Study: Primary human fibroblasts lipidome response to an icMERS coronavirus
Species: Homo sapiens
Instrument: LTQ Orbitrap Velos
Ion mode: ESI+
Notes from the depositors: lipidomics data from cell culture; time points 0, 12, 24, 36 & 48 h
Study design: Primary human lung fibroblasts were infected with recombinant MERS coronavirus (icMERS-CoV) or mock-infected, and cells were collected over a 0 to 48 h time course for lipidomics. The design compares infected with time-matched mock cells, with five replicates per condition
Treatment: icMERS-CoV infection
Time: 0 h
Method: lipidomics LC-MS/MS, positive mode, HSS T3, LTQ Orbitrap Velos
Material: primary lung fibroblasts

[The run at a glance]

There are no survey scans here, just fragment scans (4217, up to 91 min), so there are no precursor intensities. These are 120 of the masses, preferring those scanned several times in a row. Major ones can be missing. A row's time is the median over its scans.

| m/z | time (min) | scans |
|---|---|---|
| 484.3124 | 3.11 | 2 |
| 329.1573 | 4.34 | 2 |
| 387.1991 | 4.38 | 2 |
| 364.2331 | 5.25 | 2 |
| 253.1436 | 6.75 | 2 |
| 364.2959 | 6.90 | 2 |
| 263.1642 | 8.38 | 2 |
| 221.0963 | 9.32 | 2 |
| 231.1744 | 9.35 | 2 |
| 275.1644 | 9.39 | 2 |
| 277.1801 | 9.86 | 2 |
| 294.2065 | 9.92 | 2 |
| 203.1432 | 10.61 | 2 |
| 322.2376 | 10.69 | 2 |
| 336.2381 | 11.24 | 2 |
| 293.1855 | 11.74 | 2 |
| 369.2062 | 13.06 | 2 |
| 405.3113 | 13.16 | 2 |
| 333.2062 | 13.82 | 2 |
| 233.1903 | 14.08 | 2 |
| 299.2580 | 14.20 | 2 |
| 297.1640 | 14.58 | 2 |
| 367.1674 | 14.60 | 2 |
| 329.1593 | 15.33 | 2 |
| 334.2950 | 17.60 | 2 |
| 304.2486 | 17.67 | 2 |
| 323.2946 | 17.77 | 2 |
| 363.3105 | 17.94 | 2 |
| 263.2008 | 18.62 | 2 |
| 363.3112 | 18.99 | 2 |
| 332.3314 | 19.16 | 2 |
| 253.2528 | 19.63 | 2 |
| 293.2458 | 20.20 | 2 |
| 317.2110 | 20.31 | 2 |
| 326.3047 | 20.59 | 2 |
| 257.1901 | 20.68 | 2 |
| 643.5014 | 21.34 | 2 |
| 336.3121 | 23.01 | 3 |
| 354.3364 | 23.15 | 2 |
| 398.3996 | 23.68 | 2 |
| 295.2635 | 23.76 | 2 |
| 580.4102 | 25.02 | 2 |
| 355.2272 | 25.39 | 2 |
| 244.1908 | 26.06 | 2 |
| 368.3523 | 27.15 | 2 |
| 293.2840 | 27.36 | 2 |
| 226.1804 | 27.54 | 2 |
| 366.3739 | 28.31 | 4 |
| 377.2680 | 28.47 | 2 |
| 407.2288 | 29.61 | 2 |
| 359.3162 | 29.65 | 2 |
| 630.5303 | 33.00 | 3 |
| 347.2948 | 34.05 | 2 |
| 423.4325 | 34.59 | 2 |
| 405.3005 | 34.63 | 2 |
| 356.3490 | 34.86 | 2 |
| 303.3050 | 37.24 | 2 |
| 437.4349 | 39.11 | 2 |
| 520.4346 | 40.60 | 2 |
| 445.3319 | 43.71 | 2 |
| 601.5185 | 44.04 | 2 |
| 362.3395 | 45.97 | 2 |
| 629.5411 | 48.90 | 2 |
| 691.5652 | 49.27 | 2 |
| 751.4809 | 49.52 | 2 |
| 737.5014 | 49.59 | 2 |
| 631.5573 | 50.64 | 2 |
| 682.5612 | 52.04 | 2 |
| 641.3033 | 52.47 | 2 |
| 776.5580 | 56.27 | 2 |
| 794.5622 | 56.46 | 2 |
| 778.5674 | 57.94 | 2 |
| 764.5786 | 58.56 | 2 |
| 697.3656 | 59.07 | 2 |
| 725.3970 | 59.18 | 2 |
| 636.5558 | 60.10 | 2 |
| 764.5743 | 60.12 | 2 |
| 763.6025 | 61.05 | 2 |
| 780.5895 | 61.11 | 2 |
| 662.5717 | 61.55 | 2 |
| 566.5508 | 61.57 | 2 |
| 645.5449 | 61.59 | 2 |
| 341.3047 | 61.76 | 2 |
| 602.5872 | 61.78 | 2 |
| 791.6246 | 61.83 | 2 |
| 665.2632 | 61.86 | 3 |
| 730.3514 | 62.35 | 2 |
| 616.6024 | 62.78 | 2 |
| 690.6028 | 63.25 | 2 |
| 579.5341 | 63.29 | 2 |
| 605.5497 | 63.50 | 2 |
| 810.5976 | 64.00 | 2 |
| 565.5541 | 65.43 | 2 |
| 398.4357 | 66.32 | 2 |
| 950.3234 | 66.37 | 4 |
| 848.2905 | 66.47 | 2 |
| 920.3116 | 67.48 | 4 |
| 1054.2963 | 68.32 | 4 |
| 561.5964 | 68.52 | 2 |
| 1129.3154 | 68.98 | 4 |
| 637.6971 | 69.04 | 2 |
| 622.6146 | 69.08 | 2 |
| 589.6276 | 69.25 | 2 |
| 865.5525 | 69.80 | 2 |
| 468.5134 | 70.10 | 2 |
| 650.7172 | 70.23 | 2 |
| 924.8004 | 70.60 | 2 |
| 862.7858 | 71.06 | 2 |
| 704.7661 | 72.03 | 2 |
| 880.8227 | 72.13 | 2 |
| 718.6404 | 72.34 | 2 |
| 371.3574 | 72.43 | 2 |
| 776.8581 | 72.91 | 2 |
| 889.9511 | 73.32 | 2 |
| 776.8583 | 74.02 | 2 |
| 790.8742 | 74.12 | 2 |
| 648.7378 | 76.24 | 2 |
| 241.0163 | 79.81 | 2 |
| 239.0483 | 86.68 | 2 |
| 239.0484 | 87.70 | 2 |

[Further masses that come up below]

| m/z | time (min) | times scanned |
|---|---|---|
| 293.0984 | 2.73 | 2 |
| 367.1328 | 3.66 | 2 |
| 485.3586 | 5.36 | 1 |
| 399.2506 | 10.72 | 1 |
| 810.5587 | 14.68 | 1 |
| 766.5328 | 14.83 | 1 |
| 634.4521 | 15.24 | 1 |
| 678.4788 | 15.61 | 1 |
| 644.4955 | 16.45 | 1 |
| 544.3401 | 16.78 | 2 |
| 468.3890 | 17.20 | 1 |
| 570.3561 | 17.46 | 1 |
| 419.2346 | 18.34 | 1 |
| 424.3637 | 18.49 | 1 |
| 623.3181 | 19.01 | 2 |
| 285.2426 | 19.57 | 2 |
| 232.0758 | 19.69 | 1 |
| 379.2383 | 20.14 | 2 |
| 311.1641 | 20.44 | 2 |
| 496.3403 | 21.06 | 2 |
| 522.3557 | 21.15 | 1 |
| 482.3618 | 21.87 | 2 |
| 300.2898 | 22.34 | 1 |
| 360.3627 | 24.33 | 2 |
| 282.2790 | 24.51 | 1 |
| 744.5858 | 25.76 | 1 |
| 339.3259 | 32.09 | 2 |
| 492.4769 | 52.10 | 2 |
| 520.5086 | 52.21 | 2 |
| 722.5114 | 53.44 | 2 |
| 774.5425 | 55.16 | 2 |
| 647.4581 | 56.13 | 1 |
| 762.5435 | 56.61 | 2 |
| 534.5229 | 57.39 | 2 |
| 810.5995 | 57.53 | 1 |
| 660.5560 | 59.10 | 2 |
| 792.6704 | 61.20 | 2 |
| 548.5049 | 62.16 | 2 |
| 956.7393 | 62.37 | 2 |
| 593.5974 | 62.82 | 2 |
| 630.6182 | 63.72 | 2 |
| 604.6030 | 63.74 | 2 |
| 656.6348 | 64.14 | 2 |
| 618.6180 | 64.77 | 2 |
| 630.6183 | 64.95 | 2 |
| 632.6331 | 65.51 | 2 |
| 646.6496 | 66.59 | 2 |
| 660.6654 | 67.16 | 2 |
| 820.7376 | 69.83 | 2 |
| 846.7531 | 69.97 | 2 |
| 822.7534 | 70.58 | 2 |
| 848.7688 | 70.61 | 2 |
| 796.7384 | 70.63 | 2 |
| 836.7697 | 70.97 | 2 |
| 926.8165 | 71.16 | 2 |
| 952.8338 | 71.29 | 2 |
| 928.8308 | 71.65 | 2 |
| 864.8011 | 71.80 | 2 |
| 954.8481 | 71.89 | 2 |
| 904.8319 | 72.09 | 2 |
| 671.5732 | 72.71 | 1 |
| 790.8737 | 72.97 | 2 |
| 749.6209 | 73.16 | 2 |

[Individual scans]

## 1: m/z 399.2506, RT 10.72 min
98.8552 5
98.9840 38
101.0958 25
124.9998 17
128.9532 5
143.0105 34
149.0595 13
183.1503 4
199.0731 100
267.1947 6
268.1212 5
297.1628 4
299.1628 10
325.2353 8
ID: Level 3: C18H39O7P | [M+H]+ | Tri(butoxyethyl)phosphate or isomer | CCCCOCCOP(=O)(OCCOCCCC)OCCOCCCC. Class: Organic phosphoric acids and derivatives.
Peaks: 299.1628 C12H28O6P+; 199.0731 C6H16O5P+; 143.0105 C2H8O5P+; 124.9998 C2H6O4P+; 101.0958 C6H13O+; 98.9840 H4O4P+

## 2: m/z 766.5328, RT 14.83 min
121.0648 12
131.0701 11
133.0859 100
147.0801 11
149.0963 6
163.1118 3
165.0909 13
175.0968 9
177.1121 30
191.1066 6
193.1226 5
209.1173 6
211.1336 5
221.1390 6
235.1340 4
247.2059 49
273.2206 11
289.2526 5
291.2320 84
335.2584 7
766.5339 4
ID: [M+NH4]+ of C39H72O13; a weak lead is CCCCCCCCCc1ccc(OCCOCCOCCOCCOCCOCCOCCOCCOCCOCCOCCOCCO)cc1 or something close to it. Estimated probability 0.53. Class: Phenol ethers.
Peaks: 766.5339 precursor; 335.2584 C21H35O3+; 291.2320 C19H31O2+; 289.2526 C20H33O+; 273.2206 C19H29O+; 247.2059 C17H27O+; 221.1390 C10H21O5+; 211.1336 C12H19O3+; 209.1173 C12H17O3+; 193.1226 C12H17O2+; 191.1066 C12H15O2+; 177.1121 C8H17O4+; 175.0968 C8H15O4+; 165.0909 C10H13O2+; 149.0963 C10H13O+; 147.0801 C10H11O+; 133.0859 C6H13O3+; 131.0701 C6H11O3+; 121.0648 C8H9O+
Chance of each structure for C39H72O13 [M+NH4]+: CCCCCCCCCc1ccc(OCCOCCOCCOCCOCCOCCOCCOCCOCCOCCOCCOCCO)cc1, p=0.36; CCC(C)CCC(CC)c1ccc(OCCOCCOCCOCCOCCOCCOCCOCCOCCOCCOCCOCCO)cc1, p=0.04; CCCCCCC(C)(C)c1ccc(OCCOCCOCCOCCOCCOCCOCCOCCOCCOCCOCCOCCO)cc1, p=0.03; something else, p=0.57

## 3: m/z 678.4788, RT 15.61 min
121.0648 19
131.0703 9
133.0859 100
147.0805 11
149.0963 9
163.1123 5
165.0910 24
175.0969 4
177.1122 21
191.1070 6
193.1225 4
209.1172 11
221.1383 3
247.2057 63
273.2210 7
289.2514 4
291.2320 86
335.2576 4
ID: [M+NH4]+ of C35H64O11; a weak lead is CCCCCCCCCc1ccc(OCCOCCOCCOCCOCCOCCOCCOCCOCCOCCO)cc1 or something close to it. Estimated probability 0.53.
Peaks: 335.2576 C21H35O3+; 291.2320 C19H31O2+; 273.2210 C19H29O+; 247.2057 C17H27O+; 209.1172 C12H17O3+; 191.1070 C12H15O2+; 177.1122 C8H17O4+; 165.0910 C10H13O2+; 163.1123 C11H15O+; 149.0963 C10H13O+; 147.0805 C10H11O+; 133.0859 C6H13O3+; 131.0703 C6H11O3+; 121.0648 C8H9O+
Chance of each structure for C35H64O11 [M+NH4]+: CCCCCCCCCc1ccc(OCCOCCOCCOCCOCCOCCOCCOCCOCCOCCO)cc1, p=0.34; CC(C)CC(C)CC(C)c1ccc(OCCOCCOCCOCCOCCOCCOCCOCCOCCOCCO)cc1, p=0.06; CCC(C)CCC(CC)c1ccc(OCCOCCOCCOCCOCCOCCOCCOCCOCCOCCO)cc1, p=0.06; CCCCCCC(C)(C)c1ccc(OCCOCCOCCOCCOCCOCCOCCOCCOCCOCCO)cc1, p=0.04; CC(C)CCCCCCc1ccc(OCCOCCOCCOCCOCCOCCOCCOCCOCCOCCO)cc1, p=0.03; something else, p=0.47

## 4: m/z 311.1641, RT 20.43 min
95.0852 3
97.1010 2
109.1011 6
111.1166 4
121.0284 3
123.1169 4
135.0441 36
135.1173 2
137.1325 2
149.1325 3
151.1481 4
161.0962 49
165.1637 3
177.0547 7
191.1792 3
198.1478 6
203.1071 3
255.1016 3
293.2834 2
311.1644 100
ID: Formula C20H22O3, ion [M+H]+. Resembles Avobenzone (c1cc(OC)ccc1C(=O)CC(=O)c1ccc(C(C)(C)C)cc1) but not peak for peak; possibly an isomer. Compound class: Phenylpropanoids and polyketides / Linear 1,3-diarylpropanoids.
Peaks: 311.1644 precursor; 255.1016 C16H15O3+ (C4H8 lost); 203.1071 C13H15O2+; 177.0547 C10H9O3+; 161.0962 C11H13O+; 149.1325 C11H17+; 137.1325 C10H17+; 135.1173 C10H15+; 135.0441 C8H7O2+; 123.1169 C9H15+; 111.1166 C8H15+; 109.1011 C8H13+; 97.1010 C7H13+; 95.0852 C7H11+

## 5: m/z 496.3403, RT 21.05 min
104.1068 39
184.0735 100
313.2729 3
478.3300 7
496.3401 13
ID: lysophosphatidylcholine; LPC 16:0; C24H50NO7P; [M+H]+.
Peaks: 496.3401 precursor; 478.3300 C24H49NO6P+ (H2O lost); 184.0735 C5H15NO4P+; 104.1068 C5H14NO+

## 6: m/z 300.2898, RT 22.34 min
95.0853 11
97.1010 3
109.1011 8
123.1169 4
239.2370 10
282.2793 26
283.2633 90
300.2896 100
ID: [M+H]+ of C18H37NO2; probably Palmitoylethanolamide, CCCCCCCCCCCCCCCC(=O)NCCO or a near isomer. Estimated probability 0.74. Class: Organonitrogen compounds.
Peaks: 300.2896 precursor; 283.2633 C18H35O2+ (NH3 lost); 282.2793 C18H36NO+ (H2O lost); 239.2370 C16H31O+ (C2H7NO lost); 123.1169 C9H15+; 109.1011 C8H13+; 95.0853 C7H11+

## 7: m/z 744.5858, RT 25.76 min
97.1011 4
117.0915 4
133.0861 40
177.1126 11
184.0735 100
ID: Lipid: PC O-34:2 (C42H82NO7P, [M+H]+). Only the total of carbons and double bonds is known.
Peaks: 184.0735 C5H15NO4P+

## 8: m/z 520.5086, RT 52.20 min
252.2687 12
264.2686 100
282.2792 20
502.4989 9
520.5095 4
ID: [M+H-H2O]+ of Cer 18:1;O2/16:0, C34H67NO3 (rule-based lipid annotation). Double-bond positions are not determined.
Peaks: 520.5095 precursor; 502.4989 C34H64NO+ (H2O lost); 282.2792 C18H36NO+; 264.2686 C18H34N+; 252.2687 C17H34N+

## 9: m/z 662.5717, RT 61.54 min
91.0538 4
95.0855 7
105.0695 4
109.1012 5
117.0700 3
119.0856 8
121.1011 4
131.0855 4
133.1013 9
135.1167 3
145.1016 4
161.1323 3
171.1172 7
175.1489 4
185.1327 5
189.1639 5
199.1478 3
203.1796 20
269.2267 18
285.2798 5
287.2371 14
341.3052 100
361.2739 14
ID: DG 18:0_20:4, C41H72O5, [M+NH4]+ (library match).
Peaks: 361.2739 C23H37O3+; 341.3052 C21H41O3+; 287.2371 C20H31O+; 285.2798 C18H37O2+; 269.2267 C20H29+; 203.1796 C15H23+; 199.1478 C15H19+; 189.1639 C14H21+; 185.1327 C14H17+; 175.1489 C13H19+; 171.1172 C13H15+; 161.1323 C12H17+; 145.1016 C11H13+; 135.1167 C10H15+; 133.1013 C10H13+; 131.0855 C10H11+; 121.1011 C9H13+; 119.0856 C9H11+; 117.0700 C9H9+; 109.1012 C8H13+; 105.0695 C8H9+; 95.0855 C7H11+; 91.0538 C7H7+

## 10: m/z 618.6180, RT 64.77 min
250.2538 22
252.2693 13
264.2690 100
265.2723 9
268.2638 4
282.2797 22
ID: [M+H-H2O]+ of Cer 18:1;O2/23:0, C41H81NO3 (rule-based lipid annotation).
Peaks: 282.2797 C18H36NO+; 268.2638 C17H34NO+; 264.2690 C18H34N+; 252.2693 C17H34N+; 250.2538 C17H32N+

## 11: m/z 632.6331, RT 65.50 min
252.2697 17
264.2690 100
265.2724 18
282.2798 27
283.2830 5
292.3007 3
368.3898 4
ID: Fragments are those of a ceramide. Mass fits Cer 18:1;O2/24:0, C42H83NO3, as [M+H-H2O]+. Double-bond positions are not determined.
Peaks: 282.2798 C18H36NO+; 264.2690 C18H34N+; 252.2697 C17H34N+

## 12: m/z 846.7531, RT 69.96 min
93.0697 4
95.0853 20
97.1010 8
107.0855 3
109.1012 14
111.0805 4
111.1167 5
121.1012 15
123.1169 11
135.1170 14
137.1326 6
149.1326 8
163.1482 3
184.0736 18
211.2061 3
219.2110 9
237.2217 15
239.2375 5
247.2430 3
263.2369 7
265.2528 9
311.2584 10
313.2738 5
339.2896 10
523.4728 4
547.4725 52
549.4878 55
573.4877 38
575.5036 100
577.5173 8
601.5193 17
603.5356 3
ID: triacylglycerol; TG 50:3; C53H96O6; [M+NH4]+.
Peaks: 601.5193 C39H69O4+; 577.5173 C37H69O4+; 575.5036 C37H67O4+; 573.4877 C37H65O4+; 549.4878 C35H65O4+; 547.4725 C35H63O4+; 523.4728 C33H63O4+; 339.2896 C21H39O3+; 313.2738 C19H37O3+; 311.2584 C19H35O3+; 265.2528 C18H33O+; 263.2369 C18H31O+; 239.2375 C16H31O+; 237.2217 C16H29O+; 219.2110 C16H27+; 149.1326 C11H17+; 137.1326 C10H17+; 135.1170 C10H15+; 123.1169 C9H15+; 121.1012 C9H13+; 111.1167 C8H15+; 111.0805 C7H11O+; 109.1012 C8H13+; 97.1010 C7H13+; 95.0853 C7H11+; 93.0697 C7H9+

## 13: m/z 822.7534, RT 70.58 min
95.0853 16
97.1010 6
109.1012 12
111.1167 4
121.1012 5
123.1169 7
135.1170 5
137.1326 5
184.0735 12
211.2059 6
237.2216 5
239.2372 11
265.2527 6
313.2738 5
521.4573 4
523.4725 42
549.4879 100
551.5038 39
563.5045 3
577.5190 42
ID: triacylglycerol; TG 48:1; C51H96O6; [M+NH4]+.
Peaks: 577.5190 C37H69O4+; 551.5038 C35H67O4+; 549.4879 C35H65O4+; 523.4725 C33H63O4+; 313.2738 C19H37O3+; 265.2527 C18H33O+; 239.2372 C16H31O+; 237.2216 C16H29O+; 211.2059 C14H27O+; 137.1326 C10H17+; 135.1170 C10H15+; 123.1169 C9H15+; 121.1012 C9H13+; 111.1167 C8H15+; 109.1012 C8H13+; 97.1010 C7H13+; 95.0853 C7H11+

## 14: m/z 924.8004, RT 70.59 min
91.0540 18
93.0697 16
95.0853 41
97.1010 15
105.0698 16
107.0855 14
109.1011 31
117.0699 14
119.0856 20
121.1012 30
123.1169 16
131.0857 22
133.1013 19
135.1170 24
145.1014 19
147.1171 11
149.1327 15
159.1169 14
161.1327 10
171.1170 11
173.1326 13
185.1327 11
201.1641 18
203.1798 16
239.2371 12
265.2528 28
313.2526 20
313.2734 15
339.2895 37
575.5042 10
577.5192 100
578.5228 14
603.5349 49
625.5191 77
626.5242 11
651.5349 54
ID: [M+NH4]+ of TG 56:6, C59H102O6 (rule-based lipid annotation).
Peaks: 651.5349 C43H71O4+; 625.5191 C41H69O4+; 603.5349 C39H71O4+; 577.5192 C37H69O4+; 575.5042 C37H67O4+; 339.2895 C21H39O3+; 313.2734 C19H37O3+; 313.2526 C22H33O+; 265.2528 C18H33O+; 239.2371 C16H31O+; 203.1798 C15H23+; 201.1641 C15H21+; 185.1327 C14H17+; 173.1326 C13H17+; 171.1170 C13H15+; 161.1327 C12H17+; 159.1169 C12H15+; 149.1327 C11H17+; 147.1171 C11H15+; 145.1014 C11H13+; 135.1170 C10H15+; 133.1013 C10H13+; 131.0857 C10H11+; 123.1169 C9H15+; 121.1012 C9H13+; 119.0856 C9H11+; 117.0699 C9H9+; 109.1011 C8H13+; 107.0855 C8H11+; 105.0698 C8H9+; 97.1010 C7H13+; 95.0853 C7H11+; 93.0697 C7H9+; 91.0540 C7H7+

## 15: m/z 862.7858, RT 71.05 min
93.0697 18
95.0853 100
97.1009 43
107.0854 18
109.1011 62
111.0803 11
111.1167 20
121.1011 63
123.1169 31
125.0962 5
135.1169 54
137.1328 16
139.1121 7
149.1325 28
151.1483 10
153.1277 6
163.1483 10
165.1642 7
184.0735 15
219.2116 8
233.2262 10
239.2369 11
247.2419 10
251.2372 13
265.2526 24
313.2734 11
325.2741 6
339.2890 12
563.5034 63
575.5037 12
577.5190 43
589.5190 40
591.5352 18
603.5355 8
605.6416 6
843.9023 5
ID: Level 3: TG 51:2 | C54H100O6 | [M+NH4]+.
Peaks: 603.5355 C39H71O4+; 591.5352 C38H71O4+; 589.5190 C38H69O4+; 577.5190 C37H69O4+; 575.5037 C37H67O4+; 563.5034 C36H67O4+; 339.2890 C21H39O3+; 325.2741 C20H37O3+; 313.2734 C19H37O3+; 265.2526 C18H33O+; 251.2372 C17H31O+; 247.2419 C18H31+; 239.2369 C16H31O+; 233.2262 C17H29+; 219.2116 C16H27+; 165.1642 C12H21+; 163.1483 C12H19+; 153.1277 C10H17O+; 151.1483 C11H19+; 149.1325 C11H17+; 139.1121 C9H15O+; 137.1328 C10H17+; 135.1169 C10H15+; 125.0962 C8H13O+; 123.1169 C9H15+; 121.1011 C9H13+; 111.1167 C8H15+; 111.0803 C7H11O+; 109.1011 C8H13+; 107.0854 C8H11+; 97.1009 C7H13+; 95.0853 C7H11+; 93.0697 C7H9+

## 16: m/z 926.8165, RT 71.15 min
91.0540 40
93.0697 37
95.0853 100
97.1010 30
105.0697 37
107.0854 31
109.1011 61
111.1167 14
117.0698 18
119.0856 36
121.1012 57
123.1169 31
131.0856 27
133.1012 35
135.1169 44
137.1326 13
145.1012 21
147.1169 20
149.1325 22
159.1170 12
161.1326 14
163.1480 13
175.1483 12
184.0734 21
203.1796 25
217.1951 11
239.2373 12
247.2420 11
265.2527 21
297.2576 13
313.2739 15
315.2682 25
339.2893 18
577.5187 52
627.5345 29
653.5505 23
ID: Level 3: TG 56:5 | C59H104O6 | [M+NH4]+. Sum composition; the individual chains are not resolved.
Peaks: 653.5505 C43H73O4+; 627.5345 C41H71O4+; 577.5187 C37H69O4+; 339.2893 C21H39O3+; 315.2682 C22H35O+; 313.2739 C19H37O3+; 297.2576 C22H33+; 265.2527 C18H33O+; 247.2420 C18H31+; 239.2373 C16H31O+; 217.1951 C16H25+; 203.1796 C15H23+; 175.1483 C13H19+; 163.1480 C12H19+; 161.1326 C12H17+; 159.1170 C12H15+; 149.1325 C11H17+; 147.1169 C11H15+; 145.1012 C11H13+; 137.1326 C10H17+; 135.1169 C10H15+; 133.1012 C10H13+; 131.0856 C10H11+; 123.1169 C9H15+; 121.1012 C9H13+; 119.0856 C9H11+; 117.0698 C9H9+; 111.1167 C8H15+; 109.1011 C8H13+; 107.0854 C8H11+; 105.0697 C8H9+; 97.1010 C7H13+; 95.0853 C7H11+; 93.0697 C7H9+; 91.0540 C7H7+

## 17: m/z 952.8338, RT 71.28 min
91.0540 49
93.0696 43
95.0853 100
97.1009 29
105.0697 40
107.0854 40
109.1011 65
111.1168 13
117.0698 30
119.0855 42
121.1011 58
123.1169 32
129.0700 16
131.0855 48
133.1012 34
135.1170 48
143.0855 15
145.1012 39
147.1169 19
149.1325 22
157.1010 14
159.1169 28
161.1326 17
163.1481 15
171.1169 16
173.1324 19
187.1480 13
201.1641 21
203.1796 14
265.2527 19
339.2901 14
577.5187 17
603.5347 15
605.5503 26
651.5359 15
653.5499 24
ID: [M+NH4]+ of TG 58:6, C61H106O6 (rule-based lipid annotation). Only the total of carbons and double bonds is known.
Peaks: 653.5499 C43H73O4+; 651.5359 C43H71O4+; 605.5503 C39H73O4+; 603.5347 C39H71O4+; 577.5187 C37H69O4+; 339.2901 C21H39O3+; 265.2527 C18H33O+; 203.1796 C15H23+; 201.1641 C15H21+; 187.1480 C14H19+; 173.1324 C13H17+; 171.1169 C13H15+; 163.1481 C12H19+; 161.1326 C12H17+; 159.1169 C12H15+; 157.1010 C12H13+; 149.1325 C11H17+; 147.1169 C11H15+; 145.1012 C11H13+; 143.0855 C11H11+; 135.1170 C10H15+; 133.1012 C10H13+; 131.0855 C10H11+; 129.0700 C10H9+; 123.1169 C9H15+; 121.1011 C9H13+; 119.0855 C9H11+; 117.0698 C9H9+; 111.1168 C8H15+; 109.1011 C8H13+; 107.0854 C8H11+; 105.0697 C8H9+; 97.1009 C7H13+; 95.0853 C7H11+; 93.0696 C7H9+; 91.0540 C7H7+

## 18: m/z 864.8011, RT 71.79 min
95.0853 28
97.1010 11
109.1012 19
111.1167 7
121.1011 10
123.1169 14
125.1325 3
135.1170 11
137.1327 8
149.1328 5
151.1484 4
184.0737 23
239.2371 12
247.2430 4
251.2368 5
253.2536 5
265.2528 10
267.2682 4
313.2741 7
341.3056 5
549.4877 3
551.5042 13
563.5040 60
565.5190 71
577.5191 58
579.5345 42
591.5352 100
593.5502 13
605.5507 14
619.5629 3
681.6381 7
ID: Level 3: TG 51:1 | C54H102O6 | [M+NH4]+.
Peaks: 681.6381 C43H85O5+; 605.5507 C39H73O4+; 593.5502 C38H73O4+; 591.5352 C38H71O4+; 579.5345 C37H71O4+; 577.5191 C37H69O4+; 565.5190 C36H69O4+; 563.5040 C36H67O4+; 551.5042 C35H67O4+; 341.3056 C21H41O3+; 313.2741 C19H37O3+; 267.2682 C18H35O+; 265.2528 C18H33O+; 253.2536 C17H33O+; 251.2368 C17H31O+; 247.2430 C18H31+; 239.2371 C16H31O+; 149.1328 C11H17+; 137.1327 C10H17+; 135.1170 C10H15+; 123.1169 C9H15+; 121.1011 C9H13+; 111.1167 C8H15+; 109.1012 C8H13+; 97.1010 C7H13+; 95.0853 C7H11+

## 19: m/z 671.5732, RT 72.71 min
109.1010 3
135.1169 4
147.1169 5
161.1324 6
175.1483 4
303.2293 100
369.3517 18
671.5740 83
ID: C45H76O2, [M+Na]+: CE 18:2 or an isomer (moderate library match). Belongs to cholesteryl ester.
Peaks: 671.5740 precursor; 369.3517 C27H45+; 303.2293 C18H32NaO2+; 161.1324 C12H17+

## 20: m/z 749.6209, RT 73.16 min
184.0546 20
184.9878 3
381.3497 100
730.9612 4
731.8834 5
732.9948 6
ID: A weak lead: CE 24:5, C51H82O2, [M+Na]+. Another ion of the same compound would help confirm this. Estimated probability 0.68.

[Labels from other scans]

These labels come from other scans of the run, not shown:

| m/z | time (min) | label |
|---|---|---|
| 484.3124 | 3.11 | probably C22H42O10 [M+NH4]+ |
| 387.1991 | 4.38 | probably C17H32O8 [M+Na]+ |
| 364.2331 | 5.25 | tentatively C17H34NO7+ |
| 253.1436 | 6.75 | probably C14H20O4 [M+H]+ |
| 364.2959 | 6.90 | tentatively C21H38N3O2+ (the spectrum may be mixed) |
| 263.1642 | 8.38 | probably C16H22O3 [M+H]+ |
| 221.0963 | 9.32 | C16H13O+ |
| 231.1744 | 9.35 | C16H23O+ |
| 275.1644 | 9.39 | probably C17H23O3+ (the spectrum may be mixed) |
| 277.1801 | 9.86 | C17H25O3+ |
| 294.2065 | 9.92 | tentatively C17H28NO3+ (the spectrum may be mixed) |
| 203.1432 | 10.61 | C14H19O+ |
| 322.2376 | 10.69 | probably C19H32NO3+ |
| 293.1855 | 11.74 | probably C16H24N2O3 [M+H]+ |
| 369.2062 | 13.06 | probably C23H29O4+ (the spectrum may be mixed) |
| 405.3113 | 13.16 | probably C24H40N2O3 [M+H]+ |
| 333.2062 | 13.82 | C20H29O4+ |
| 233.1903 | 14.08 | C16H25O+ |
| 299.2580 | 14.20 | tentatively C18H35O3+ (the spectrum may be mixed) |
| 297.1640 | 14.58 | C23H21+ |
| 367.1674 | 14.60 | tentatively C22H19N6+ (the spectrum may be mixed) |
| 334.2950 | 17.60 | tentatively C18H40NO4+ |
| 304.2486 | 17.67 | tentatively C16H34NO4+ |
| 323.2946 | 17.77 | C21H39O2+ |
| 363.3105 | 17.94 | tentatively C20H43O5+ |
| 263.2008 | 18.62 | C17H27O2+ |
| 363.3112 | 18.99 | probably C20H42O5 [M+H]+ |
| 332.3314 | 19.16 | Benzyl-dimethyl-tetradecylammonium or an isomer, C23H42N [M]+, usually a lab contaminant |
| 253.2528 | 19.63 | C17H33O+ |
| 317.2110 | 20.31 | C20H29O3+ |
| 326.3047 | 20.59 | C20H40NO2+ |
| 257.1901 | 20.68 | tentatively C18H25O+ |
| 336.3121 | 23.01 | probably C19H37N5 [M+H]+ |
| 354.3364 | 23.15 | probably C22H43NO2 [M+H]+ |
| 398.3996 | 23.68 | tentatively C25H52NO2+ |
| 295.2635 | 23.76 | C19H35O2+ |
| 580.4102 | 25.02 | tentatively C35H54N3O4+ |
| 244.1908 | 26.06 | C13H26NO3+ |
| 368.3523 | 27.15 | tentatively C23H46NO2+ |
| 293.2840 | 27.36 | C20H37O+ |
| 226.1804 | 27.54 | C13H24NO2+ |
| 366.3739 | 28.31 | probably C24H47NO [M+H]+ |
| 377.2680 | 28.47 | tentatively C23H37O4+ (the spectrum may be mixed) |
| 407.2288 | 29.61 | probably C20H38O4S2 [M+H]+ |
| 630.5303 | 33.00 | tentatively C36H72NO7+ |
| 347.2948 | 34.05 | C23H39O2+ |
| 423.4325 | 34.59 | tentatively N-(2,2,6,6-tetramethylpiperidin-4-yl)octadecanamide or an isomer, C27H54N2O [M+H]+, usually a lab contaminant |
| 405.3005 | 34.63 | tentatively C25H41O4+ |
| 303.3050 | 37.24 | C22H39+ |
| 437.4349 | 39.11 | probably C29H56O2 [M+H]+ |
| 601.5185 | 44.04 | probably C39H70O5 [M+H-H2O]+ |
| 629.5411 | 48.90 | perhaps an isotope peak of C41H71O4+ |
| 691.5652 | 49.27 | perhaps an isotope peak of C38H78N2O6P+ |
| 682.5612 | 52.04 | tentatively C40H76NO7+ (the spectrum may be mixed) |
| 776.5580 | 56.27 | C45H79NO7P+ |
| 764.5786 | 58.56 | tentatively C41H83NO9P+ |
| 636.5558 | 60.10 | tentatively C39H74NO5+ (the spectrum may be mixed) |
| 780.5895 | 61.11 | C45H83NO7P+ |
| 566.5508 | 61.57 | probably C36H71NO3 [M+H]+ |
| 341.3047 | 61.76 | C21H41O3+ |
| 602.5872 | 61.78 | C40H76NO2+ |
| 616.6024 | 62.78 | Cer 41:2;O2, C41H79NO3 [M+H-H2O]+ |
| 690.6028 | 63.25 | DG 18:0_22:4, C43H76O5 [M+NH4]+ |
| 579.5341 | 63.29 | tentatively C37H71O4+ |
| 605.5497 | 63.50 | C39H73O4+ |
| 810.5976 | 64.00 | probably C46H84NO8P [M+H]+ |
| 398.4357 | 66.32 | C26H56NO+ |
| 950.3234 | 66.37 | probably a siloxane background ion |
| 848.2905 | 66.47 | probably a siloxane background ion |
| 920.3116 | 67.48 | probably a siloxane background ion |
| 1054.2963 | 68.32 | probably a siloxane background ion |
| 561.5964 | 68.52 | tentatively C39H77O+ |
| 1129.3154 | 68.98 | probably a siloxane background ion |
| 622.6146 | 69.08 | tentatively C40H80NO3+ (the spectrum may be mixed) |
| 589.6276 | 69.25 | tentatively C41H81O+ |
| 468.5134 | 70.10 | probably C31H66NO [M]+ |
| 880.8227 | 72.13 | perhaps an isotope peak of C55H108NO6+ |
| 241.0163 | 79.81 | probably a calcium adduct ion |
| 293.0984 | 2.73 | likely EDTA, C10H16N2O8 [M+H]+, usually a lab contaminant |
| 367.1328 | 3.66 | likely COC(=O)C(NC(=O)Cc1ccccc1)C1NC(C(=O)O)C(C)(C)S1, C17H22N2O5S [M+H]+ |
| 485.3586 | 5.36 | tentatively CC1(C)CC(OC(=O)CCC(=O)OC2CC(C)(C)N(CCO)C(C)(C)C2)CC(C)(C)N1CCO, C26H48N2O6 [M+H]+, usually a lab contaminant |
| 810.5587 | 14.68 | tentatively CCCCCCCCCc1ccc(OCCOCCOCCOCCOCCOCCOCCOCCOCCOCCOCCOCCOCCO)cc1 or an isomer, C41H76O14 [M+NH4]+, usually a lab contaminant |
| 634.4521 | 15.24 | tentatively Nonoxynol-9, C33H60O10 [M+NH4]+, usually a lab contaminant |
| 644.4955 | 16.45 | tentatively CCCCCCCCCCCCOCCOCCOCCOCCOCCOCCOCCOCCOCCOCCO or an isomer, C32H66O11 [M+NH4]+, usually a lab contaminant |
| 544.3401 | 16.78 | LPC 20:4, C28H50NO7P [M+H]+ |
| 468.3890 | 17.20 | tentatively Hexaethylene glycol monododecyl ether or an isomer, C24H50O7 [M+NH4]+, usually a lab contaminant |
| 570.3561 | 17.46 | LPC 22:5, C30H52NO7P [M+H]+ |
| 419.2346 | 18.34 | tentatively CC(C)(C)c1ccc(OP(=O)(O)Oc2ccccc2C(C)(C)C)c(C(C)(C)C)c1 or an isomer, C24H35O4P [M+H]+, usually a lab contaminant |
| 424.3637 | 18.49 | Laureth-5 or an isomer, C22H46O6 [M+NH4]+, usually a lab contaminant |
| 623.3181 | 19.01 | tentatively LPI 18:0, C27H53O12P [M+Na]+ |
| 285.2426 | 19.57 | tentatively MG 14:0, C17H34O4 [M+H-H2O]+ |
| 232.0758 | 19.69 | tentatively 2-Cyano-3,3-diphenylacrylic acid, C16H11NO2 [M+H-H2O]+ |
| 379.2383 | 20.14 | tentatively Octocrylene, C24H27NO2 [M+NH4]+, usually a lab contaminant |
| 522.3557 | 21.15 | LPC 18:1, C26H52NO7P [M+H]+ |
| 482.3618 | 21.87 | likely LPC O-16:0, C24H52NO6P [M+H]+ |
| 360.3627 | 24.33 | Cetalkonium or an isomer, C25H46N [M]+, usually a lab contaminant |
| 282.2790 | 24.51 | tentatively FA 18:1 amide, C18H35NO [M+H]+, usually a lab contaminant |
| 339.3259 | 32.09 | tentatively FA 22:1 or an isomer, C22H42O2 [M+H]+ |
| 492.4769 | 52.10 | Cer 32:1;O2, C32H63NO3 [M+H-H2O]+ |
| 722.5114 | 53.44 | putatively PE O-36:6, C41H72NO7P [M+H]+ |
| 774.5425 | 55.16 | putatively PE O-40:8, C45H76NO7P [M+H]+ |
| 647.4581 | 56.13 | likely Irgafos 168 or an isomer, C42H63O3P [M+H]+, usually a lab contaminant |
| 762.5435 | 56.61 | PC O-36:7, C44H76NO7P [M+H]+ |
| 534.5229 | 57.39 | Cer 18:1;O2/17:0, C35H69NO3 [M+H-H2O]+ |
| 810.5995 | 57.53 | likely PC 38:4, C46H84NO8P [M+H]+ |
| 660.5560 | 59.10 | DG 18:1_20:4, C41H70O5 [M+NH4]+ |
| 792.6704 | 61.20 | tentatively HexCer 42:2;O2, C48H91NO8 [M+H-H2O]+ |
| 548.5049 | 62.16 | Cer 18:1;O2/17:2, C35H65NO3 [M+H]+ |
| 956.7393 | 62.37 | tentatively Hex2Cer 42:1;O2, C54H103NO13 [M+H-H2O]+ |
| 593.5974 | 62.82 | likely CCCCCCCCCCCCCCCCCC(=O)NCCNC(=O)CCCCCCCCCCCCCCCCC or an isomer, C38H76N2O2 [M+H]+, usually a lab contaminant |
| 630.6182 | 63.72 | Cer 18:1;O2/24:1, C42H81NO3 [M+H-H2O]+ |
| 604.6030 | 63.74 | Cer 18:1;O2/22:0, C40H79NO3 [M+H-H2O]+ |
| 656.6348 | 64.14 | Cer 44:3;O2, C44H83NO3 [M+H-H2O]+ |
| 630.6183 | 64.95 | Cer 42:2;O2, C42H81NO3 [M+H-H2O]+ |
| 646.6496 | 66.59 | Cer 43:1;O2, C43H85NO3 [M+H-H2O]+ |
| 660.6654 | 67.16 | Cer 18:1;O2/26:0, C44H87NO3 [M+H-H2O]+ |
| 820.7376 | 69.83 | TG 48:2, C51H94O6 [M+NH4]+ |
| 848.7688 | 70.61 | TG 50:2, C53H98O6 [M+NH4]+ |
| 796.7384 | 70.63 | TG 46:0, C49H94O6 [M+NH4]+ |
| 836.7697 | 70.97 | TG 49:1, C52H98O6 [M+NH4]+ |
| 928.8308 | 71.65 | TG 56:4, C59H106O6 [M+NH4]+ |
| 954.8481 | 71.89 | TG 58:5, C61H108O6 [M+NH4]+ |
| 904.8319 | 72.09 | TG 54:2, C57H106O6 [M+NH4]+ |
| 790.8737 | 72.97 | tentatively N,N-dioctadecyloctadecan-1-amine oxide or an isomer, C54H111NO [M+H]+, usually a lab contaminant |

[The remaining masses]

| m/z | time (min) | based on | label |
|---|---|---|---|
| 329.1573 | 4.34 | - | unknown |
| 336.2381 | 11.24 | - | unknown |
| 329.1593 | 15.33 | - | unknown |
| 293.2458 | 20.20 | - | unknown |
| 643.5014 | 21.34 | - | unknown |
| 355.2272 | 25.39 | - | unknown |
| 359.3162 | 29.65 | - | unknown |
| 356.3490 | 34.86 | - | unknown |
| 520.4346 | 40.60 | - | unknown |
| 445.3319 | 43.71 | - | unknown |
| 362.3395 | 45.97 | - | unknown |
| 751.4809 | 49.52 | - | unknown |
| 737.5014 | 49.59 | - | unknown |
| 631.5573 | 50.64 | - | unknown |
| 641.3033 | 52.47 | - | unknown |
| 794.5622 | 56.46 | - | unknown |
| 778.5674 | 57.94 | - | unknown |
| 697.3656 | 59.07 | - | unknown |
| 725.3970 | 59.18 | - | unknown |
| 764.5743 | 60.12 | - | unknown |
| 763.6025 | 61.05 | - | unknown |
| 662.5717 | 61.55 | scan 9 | putatively DG 18:0_20:4, C41H72O5 [M+NH4]+ |
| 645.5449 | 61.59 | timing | probably [M+H]+ of the molecule that gives 662.5717 (putatively DG 18:0_20:4) |
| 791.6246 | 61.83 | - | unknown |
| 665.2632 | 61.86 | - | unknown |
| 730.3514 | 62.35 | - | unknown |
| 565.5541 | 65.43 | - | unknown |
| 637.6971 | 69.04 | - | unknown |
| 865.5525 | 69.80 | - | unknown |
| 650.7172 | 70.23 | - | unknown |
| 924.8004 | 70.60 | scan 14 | TG 56:6, C59H102O6 [M+NH4]+ |
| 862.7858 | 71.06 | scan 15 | TG 51:2, C54H100O6 [M+NH4]+ |
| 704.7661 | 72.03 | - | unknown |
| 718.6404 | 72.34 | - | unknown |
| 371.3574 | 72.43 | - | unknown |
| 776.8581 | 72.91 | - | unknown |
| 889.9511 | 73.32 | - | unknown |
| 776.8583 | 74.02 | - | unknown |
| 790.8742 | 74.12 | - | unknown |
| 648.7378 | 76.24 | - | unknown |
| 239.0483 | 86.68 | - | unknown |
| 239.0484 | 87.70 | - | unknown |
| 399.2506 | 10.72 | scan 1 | tentatively Tri(butoxyethyl)phosphate or an isomer, C18H39O7P [M+H]+, usually a lab contaminant |
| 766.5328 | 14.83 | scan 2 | tentatively CCCCCCCCCc1ccc(OCCOCCOCCOCCOCCOCCOCCOCCOCCOCCOCCOCCO)cc1 or an isomer, C39H72O13 [M+NH4]+, usually a lab contaminant |
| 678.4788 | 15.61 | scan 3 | tentatively CCCCCCCCCc1ccc(OCCOCCOCCOCCOCCOCCOCCOCCOCCOCCO)cc1 or an isomer, C35H64O11 [M+NH4]+, usually a lab contaminant |
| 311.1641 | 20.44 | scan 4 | tentatively Avobenzone or an isomer, C20H22O3 [M+H]+ |
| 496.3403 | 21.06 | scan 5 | LPC 16:0, C24H50NO7P [M+H]+ |
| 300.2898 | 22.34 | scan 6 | likely Palmitoylethanolamide or an isomer, C18H37NO2 [M+H]+ |
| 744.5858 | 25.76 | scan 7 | PC O-34:2, C42H82NO7P [M+H]+ |
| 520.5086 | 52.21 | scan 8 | Cer 18:1;O2/16:0, C34H67NO3 [M+H-H2O]+ |
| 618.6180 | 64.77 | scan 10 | Cer 18:1;O2/23:0, C41H81NO3 [M+H-H2O]+ |
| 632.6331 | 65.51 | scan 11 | Cer 18:1;O2/24:0, C42H83NO3 [M+H-H2O]+ |
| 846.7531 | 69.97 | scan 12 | TG 50:3, C53H96O6 [M+NH4]+ |
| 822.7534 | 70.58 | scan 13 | TG 48:1, C51H96O6 [M+NH4]+ |
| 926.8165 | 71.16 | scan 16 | TG 56:5, C59H104O6 [M+NH4]+ |
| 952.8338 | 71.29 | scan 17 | TG 58:6, C61H106O6 [M+NH4]+ |
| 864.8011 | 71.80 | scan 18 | TG 51:1, C54H102O6 [M+NH4]+ |
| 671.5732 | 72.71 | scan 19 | tentatively CE 18:2 or an isomer, C45H76O2 [M+Na]+ |
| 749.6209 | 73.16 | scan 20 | tentatively CE 24:5, C51H82O2 [M+Na]+ |

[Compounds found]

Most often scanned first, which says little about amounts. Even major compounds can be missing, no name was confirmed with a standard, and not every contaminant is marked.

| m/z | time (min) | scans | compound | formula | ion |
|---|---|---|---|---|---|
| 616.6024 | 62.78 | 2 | Cer 41:2;O2 | C41H79NO3 | [M+H-H2O]+ |
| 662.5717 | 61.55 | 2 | putatively DG 18:0_20:4 | C41H72O5 | [M+NH4]+ |
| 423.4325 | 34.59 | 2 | tentatively N-(2,2,6,6-tetramethylpiperidin-4-yl)octadecanamide or an isomer, usually a lab contaminant | C27H54N2O | [M+H]+ |
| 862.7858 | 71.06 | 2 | TG 51:2 | C54H100O6 | [M+NH4]+ |
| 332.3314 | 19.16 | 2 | Benzyl-dimethyl-tetradecylammonium or an isomer, usually a lab contaminant | C23H42N | [M]+ |
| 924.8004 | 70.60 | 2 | TG 56:6 | C59H102O6 | [M+NH4]+ |
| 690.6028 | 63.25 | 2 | DG 18:0_22:4 | C43H76O5 | [M+NH4]+ |
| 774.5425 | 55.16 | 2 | putatively PE O-40:8 | C45H76NO7P | [M+H]+ |
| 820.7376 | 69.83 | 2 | TG 48:2 | C51H94O6 | [M+NH4]+ |
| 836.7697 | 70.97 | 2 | TG 49:1 | C52H98O6 | [M+NH4]+ |
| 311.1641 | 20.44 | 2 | tentatively Avobenzone or an isomer | C20H22O3 | [M+H]+ |
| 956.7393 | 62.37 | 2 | tentatively Hex2Cer 42:1;O2 | C54H103NO13 | [M+H-H2O]+ |
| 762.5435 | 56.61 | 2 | PC O-36:7 | C44H76NO7P | [M+H]+ |
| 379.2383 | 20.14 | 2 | tentatively Octocrylene, usually a lab contaminant | C24H27NO2 | [M+NH4]+ |
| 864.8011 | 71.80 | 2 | TG 51:1 | C54H102O6 | [M+NH4]+ |
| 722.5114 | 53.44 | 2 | putatively PE O-36:6 | C41H72NO7P | [M+H]+ |
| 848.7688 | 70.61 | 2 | TG 50:2 | C53H98O6 | [M+NH4]+ |
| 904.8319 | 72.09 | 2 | TG 54:2 | C57H106O6 | [M+NH4]+ |
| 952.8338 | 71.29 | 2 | TG 58:6 | C61H106O6 | [M+NH4]+ |
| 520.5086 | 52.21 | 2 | Cer 18:1;O2/16:0 | C34H67NO3 | [M+H-H2O]+ |
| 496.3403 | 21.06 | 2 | LPC 16:0 | C24H50NO7P | [M+H]+ |
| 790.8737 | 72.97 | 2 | tentatively N,N-dioctadecyloctadecan-1-amine oxide or an isomer, usually a lab contaminant | C54H111NO | [M+H]+ |
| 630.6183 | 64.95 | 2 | Cer 42:2;O2 | C42H81NO3 | [M+H-H2O]+ |
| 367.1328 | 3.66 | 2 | likely COC(=O)C(NC(=O)Cc1ccccc1)C1NC(C(=O)O)C(C)(C)S1 | C17H22N2O5S | [M+H]+ |
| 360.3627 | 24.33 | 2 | Cetalkonium or an isomer, usually a lab contaminant | C25H46N | [M]+ |
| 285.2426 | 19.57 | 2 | tentatively MG 14:0 | C17H34O4 | [M+H-H2O]+ |
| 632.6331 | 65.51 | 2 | Cer 18:1;O2/24:0 | C42H83NO3 | [M+H-H2O]+ |
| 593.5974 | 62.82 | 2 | likely CCCCCCCCCCCCCCCCCC(=O)NCCNC(=O)CCCCCCCCCCCCCCCCC or an isomer, usually a lab contaminant | C38H76N2O2 | [M+H]+ |
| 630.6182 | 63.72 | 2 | Cer 18:1;O2/24:1 | C42H81NO3 | [M+H-H2O]+ |
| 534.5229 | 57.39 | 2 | Cer 18:1;O2/17:0 | C35H69NO3 | [M+H-H2O]+ |
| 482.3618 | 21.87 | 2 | likely LPC O-16:0 | C24H52NO6P | [M+H]+ |
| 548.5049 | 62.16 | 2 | Cer 18:1;O2/17:2 | C35H65NO3 | [M+H]+ |
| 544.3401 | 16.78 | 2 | LPC 20:4 | C28H50NO7P | [M+H]+ |
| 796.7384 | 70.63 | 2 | TG 46:0 | C49H94O6 | [M+NH4]+ |
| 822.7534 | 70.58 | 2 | TG 48:1 | C51H96O6 | [M+NH4]+ |
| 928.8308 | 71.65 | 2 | TG 56:4 | C59H106O6 | [M+NH4]+ |
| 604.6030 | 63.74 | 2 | Cer 18:1;O2/22:0 | C40H79NO3 | [M+H-H2O]+ |
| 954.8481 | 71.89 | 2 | TG 58:5 | C61H108O6 | [M+NH4]+ |
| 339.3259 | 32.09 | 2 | tentatively FA 22:1 or an isomer | C22H42O2 | [M+H]+ |
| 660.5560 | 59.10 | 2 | DG 18:1_20:4 | C41H70O5 | [M+NH4]+ |
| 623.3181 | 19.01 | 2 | tentatively LPI 18:0 | C27H53O12P | [M+Na]+ |
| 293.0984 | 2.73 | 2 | likely EDTA, usually a lab contaminant | C10H16N2O8 | [M+H]+ |
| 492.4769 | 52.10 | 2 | Cer 32:1;O2 | C32H63NO3 | [M+H-H2O]+ |
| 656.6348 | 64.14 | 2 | Cer 44:3;O2 | C44H83NO3 | [M+H-H2O]+ |
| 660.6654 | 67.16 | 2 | Cer 18:1;O2/26:0 | C44H87NO3 | [M+H-H2O]+ |
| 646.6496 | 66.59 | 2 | Cer 43:1;O2 | C43H85NO3 | [M+H-H2O]+ |
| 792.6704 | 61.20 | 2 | tentatively HexCer 42:2;O2 | C48H91NO8 | [M+H-H2O]+ |
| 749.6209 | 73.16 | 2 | tentatively CE 24:5 | C51H82O2 | [M+Na]+ |
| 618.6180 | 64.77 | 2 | Cer 18:1;O2/23:0 | C41H81NO3 | [M+H-H2O]+ |
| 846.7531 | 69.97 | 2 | TG 50:3 | C53H96O6 | [M+NH4]+ |
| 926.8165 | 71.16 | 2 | TG 56:5 | C59H104O6 | [M+NH4]+ |
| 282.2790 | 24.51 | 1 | tentatively FA 18:1 amide, usually a lab contaminant | C18H35NO | [M+H]+ |
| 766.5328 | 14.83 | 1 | tentatively CCCCCCCCCc1ccc(OCCOCCOCCOCCOCCOCCOCCOCCOCCOCCOCCOCCO)cc1 or an isomer, usually a lab contaminant | C39H72O13 | [M+NH4]+ |
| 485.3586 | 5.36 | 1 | tentatively CC1(C)CC(OC(=O)CCC(=O)OC2CC(C)(C)N(CCO)C(C)(C)C2)CC(C)(C)N1CCO, usually a lab contaminant | C26H48N2O6 | [M+H]+ |
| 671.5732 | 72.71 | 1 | tentatively CE 18:2 or an isomer | C45H76O2 | [M+Na]+ |
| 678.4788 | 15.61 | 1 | tentatively CCCCCCCCCc1ccc(OCCOCCOCCOCCOCCOCCOCCOCCOCCOCCO)cc1 or an isomer, usually a lab contaminant | C35H64O11 | [M+NH4]+ |
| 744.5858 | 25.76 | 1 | PC O-34:2 | C42H82NO7P | [M+H]+ |
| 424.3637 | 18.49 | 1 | Laureth-5 or an isomer, usually a lab contaminant | C22H46O6 | [M+NH4]+ |
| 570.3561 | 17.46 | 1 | LPC 22:5 | C30H52NO7P | [M+H]+ |
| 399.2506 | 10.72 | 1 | tentatively Tri(butoxyethyl)phosphate or an isomer, usually a lab contaminant | C18H39O7P | [M+H]+ |
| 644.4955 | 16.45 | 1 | tentatively CCCCCCCCCCCCOCCOCCOCCOCCOCCOCCOCCOCCOCCOCCO or an isomer, usually a lab contaminant | C32H66O11 | [M+NH4]+ |
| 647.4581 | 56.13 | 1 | likely Irgafos 168 or an isomer, usually a lab contaminant | C42H63O3P | [M+H]+ |
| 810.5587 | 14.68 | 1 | tentatively CCCCCCCCCc1ccc(OCCOCCOCCOCCOCCOCCOCCOCCOCCOCCOCCOCCOCCO)cc1 or an isomer, usually a lab contaminant | C41H76O14 | [M+NH4]+ |
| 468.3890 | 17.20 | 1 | tentatively Hexaethylene glycol monododecyl ether or an isomer, usually a lab contaminant | C24H50O7 | [M+NH4]+ |
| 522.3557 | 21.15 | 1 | LPC 18:1 | C26H52NO7P | [M+H]+ |
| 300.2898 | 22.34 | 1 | likely Palmitoylethanolamide or an isomer | C18H37NO2 | [M+H]+ |
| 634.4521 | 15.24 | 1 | tentatively Nonoxynol-9, usually a lab contaminant | C33H60O10 | [M+NH4]+ |
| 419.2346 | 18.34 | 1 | tentatively CC(C)(C)c1ccc(OP(=O)(O)Oc2ccccc2C(C)(C)C)c(C(C)(C)C)c1 or an isomer, usually a lab contaminant | C24H35O4P | [M+H]+ |
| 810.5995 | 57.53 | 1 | likely PC 38:4 | C46H84NO8P | [M+H]+ |
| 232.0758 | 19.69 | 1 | tentatively 2-Cyano-3,3-diphenylacrylic acid | C16H11NO2 | [M+H-H2O]+ |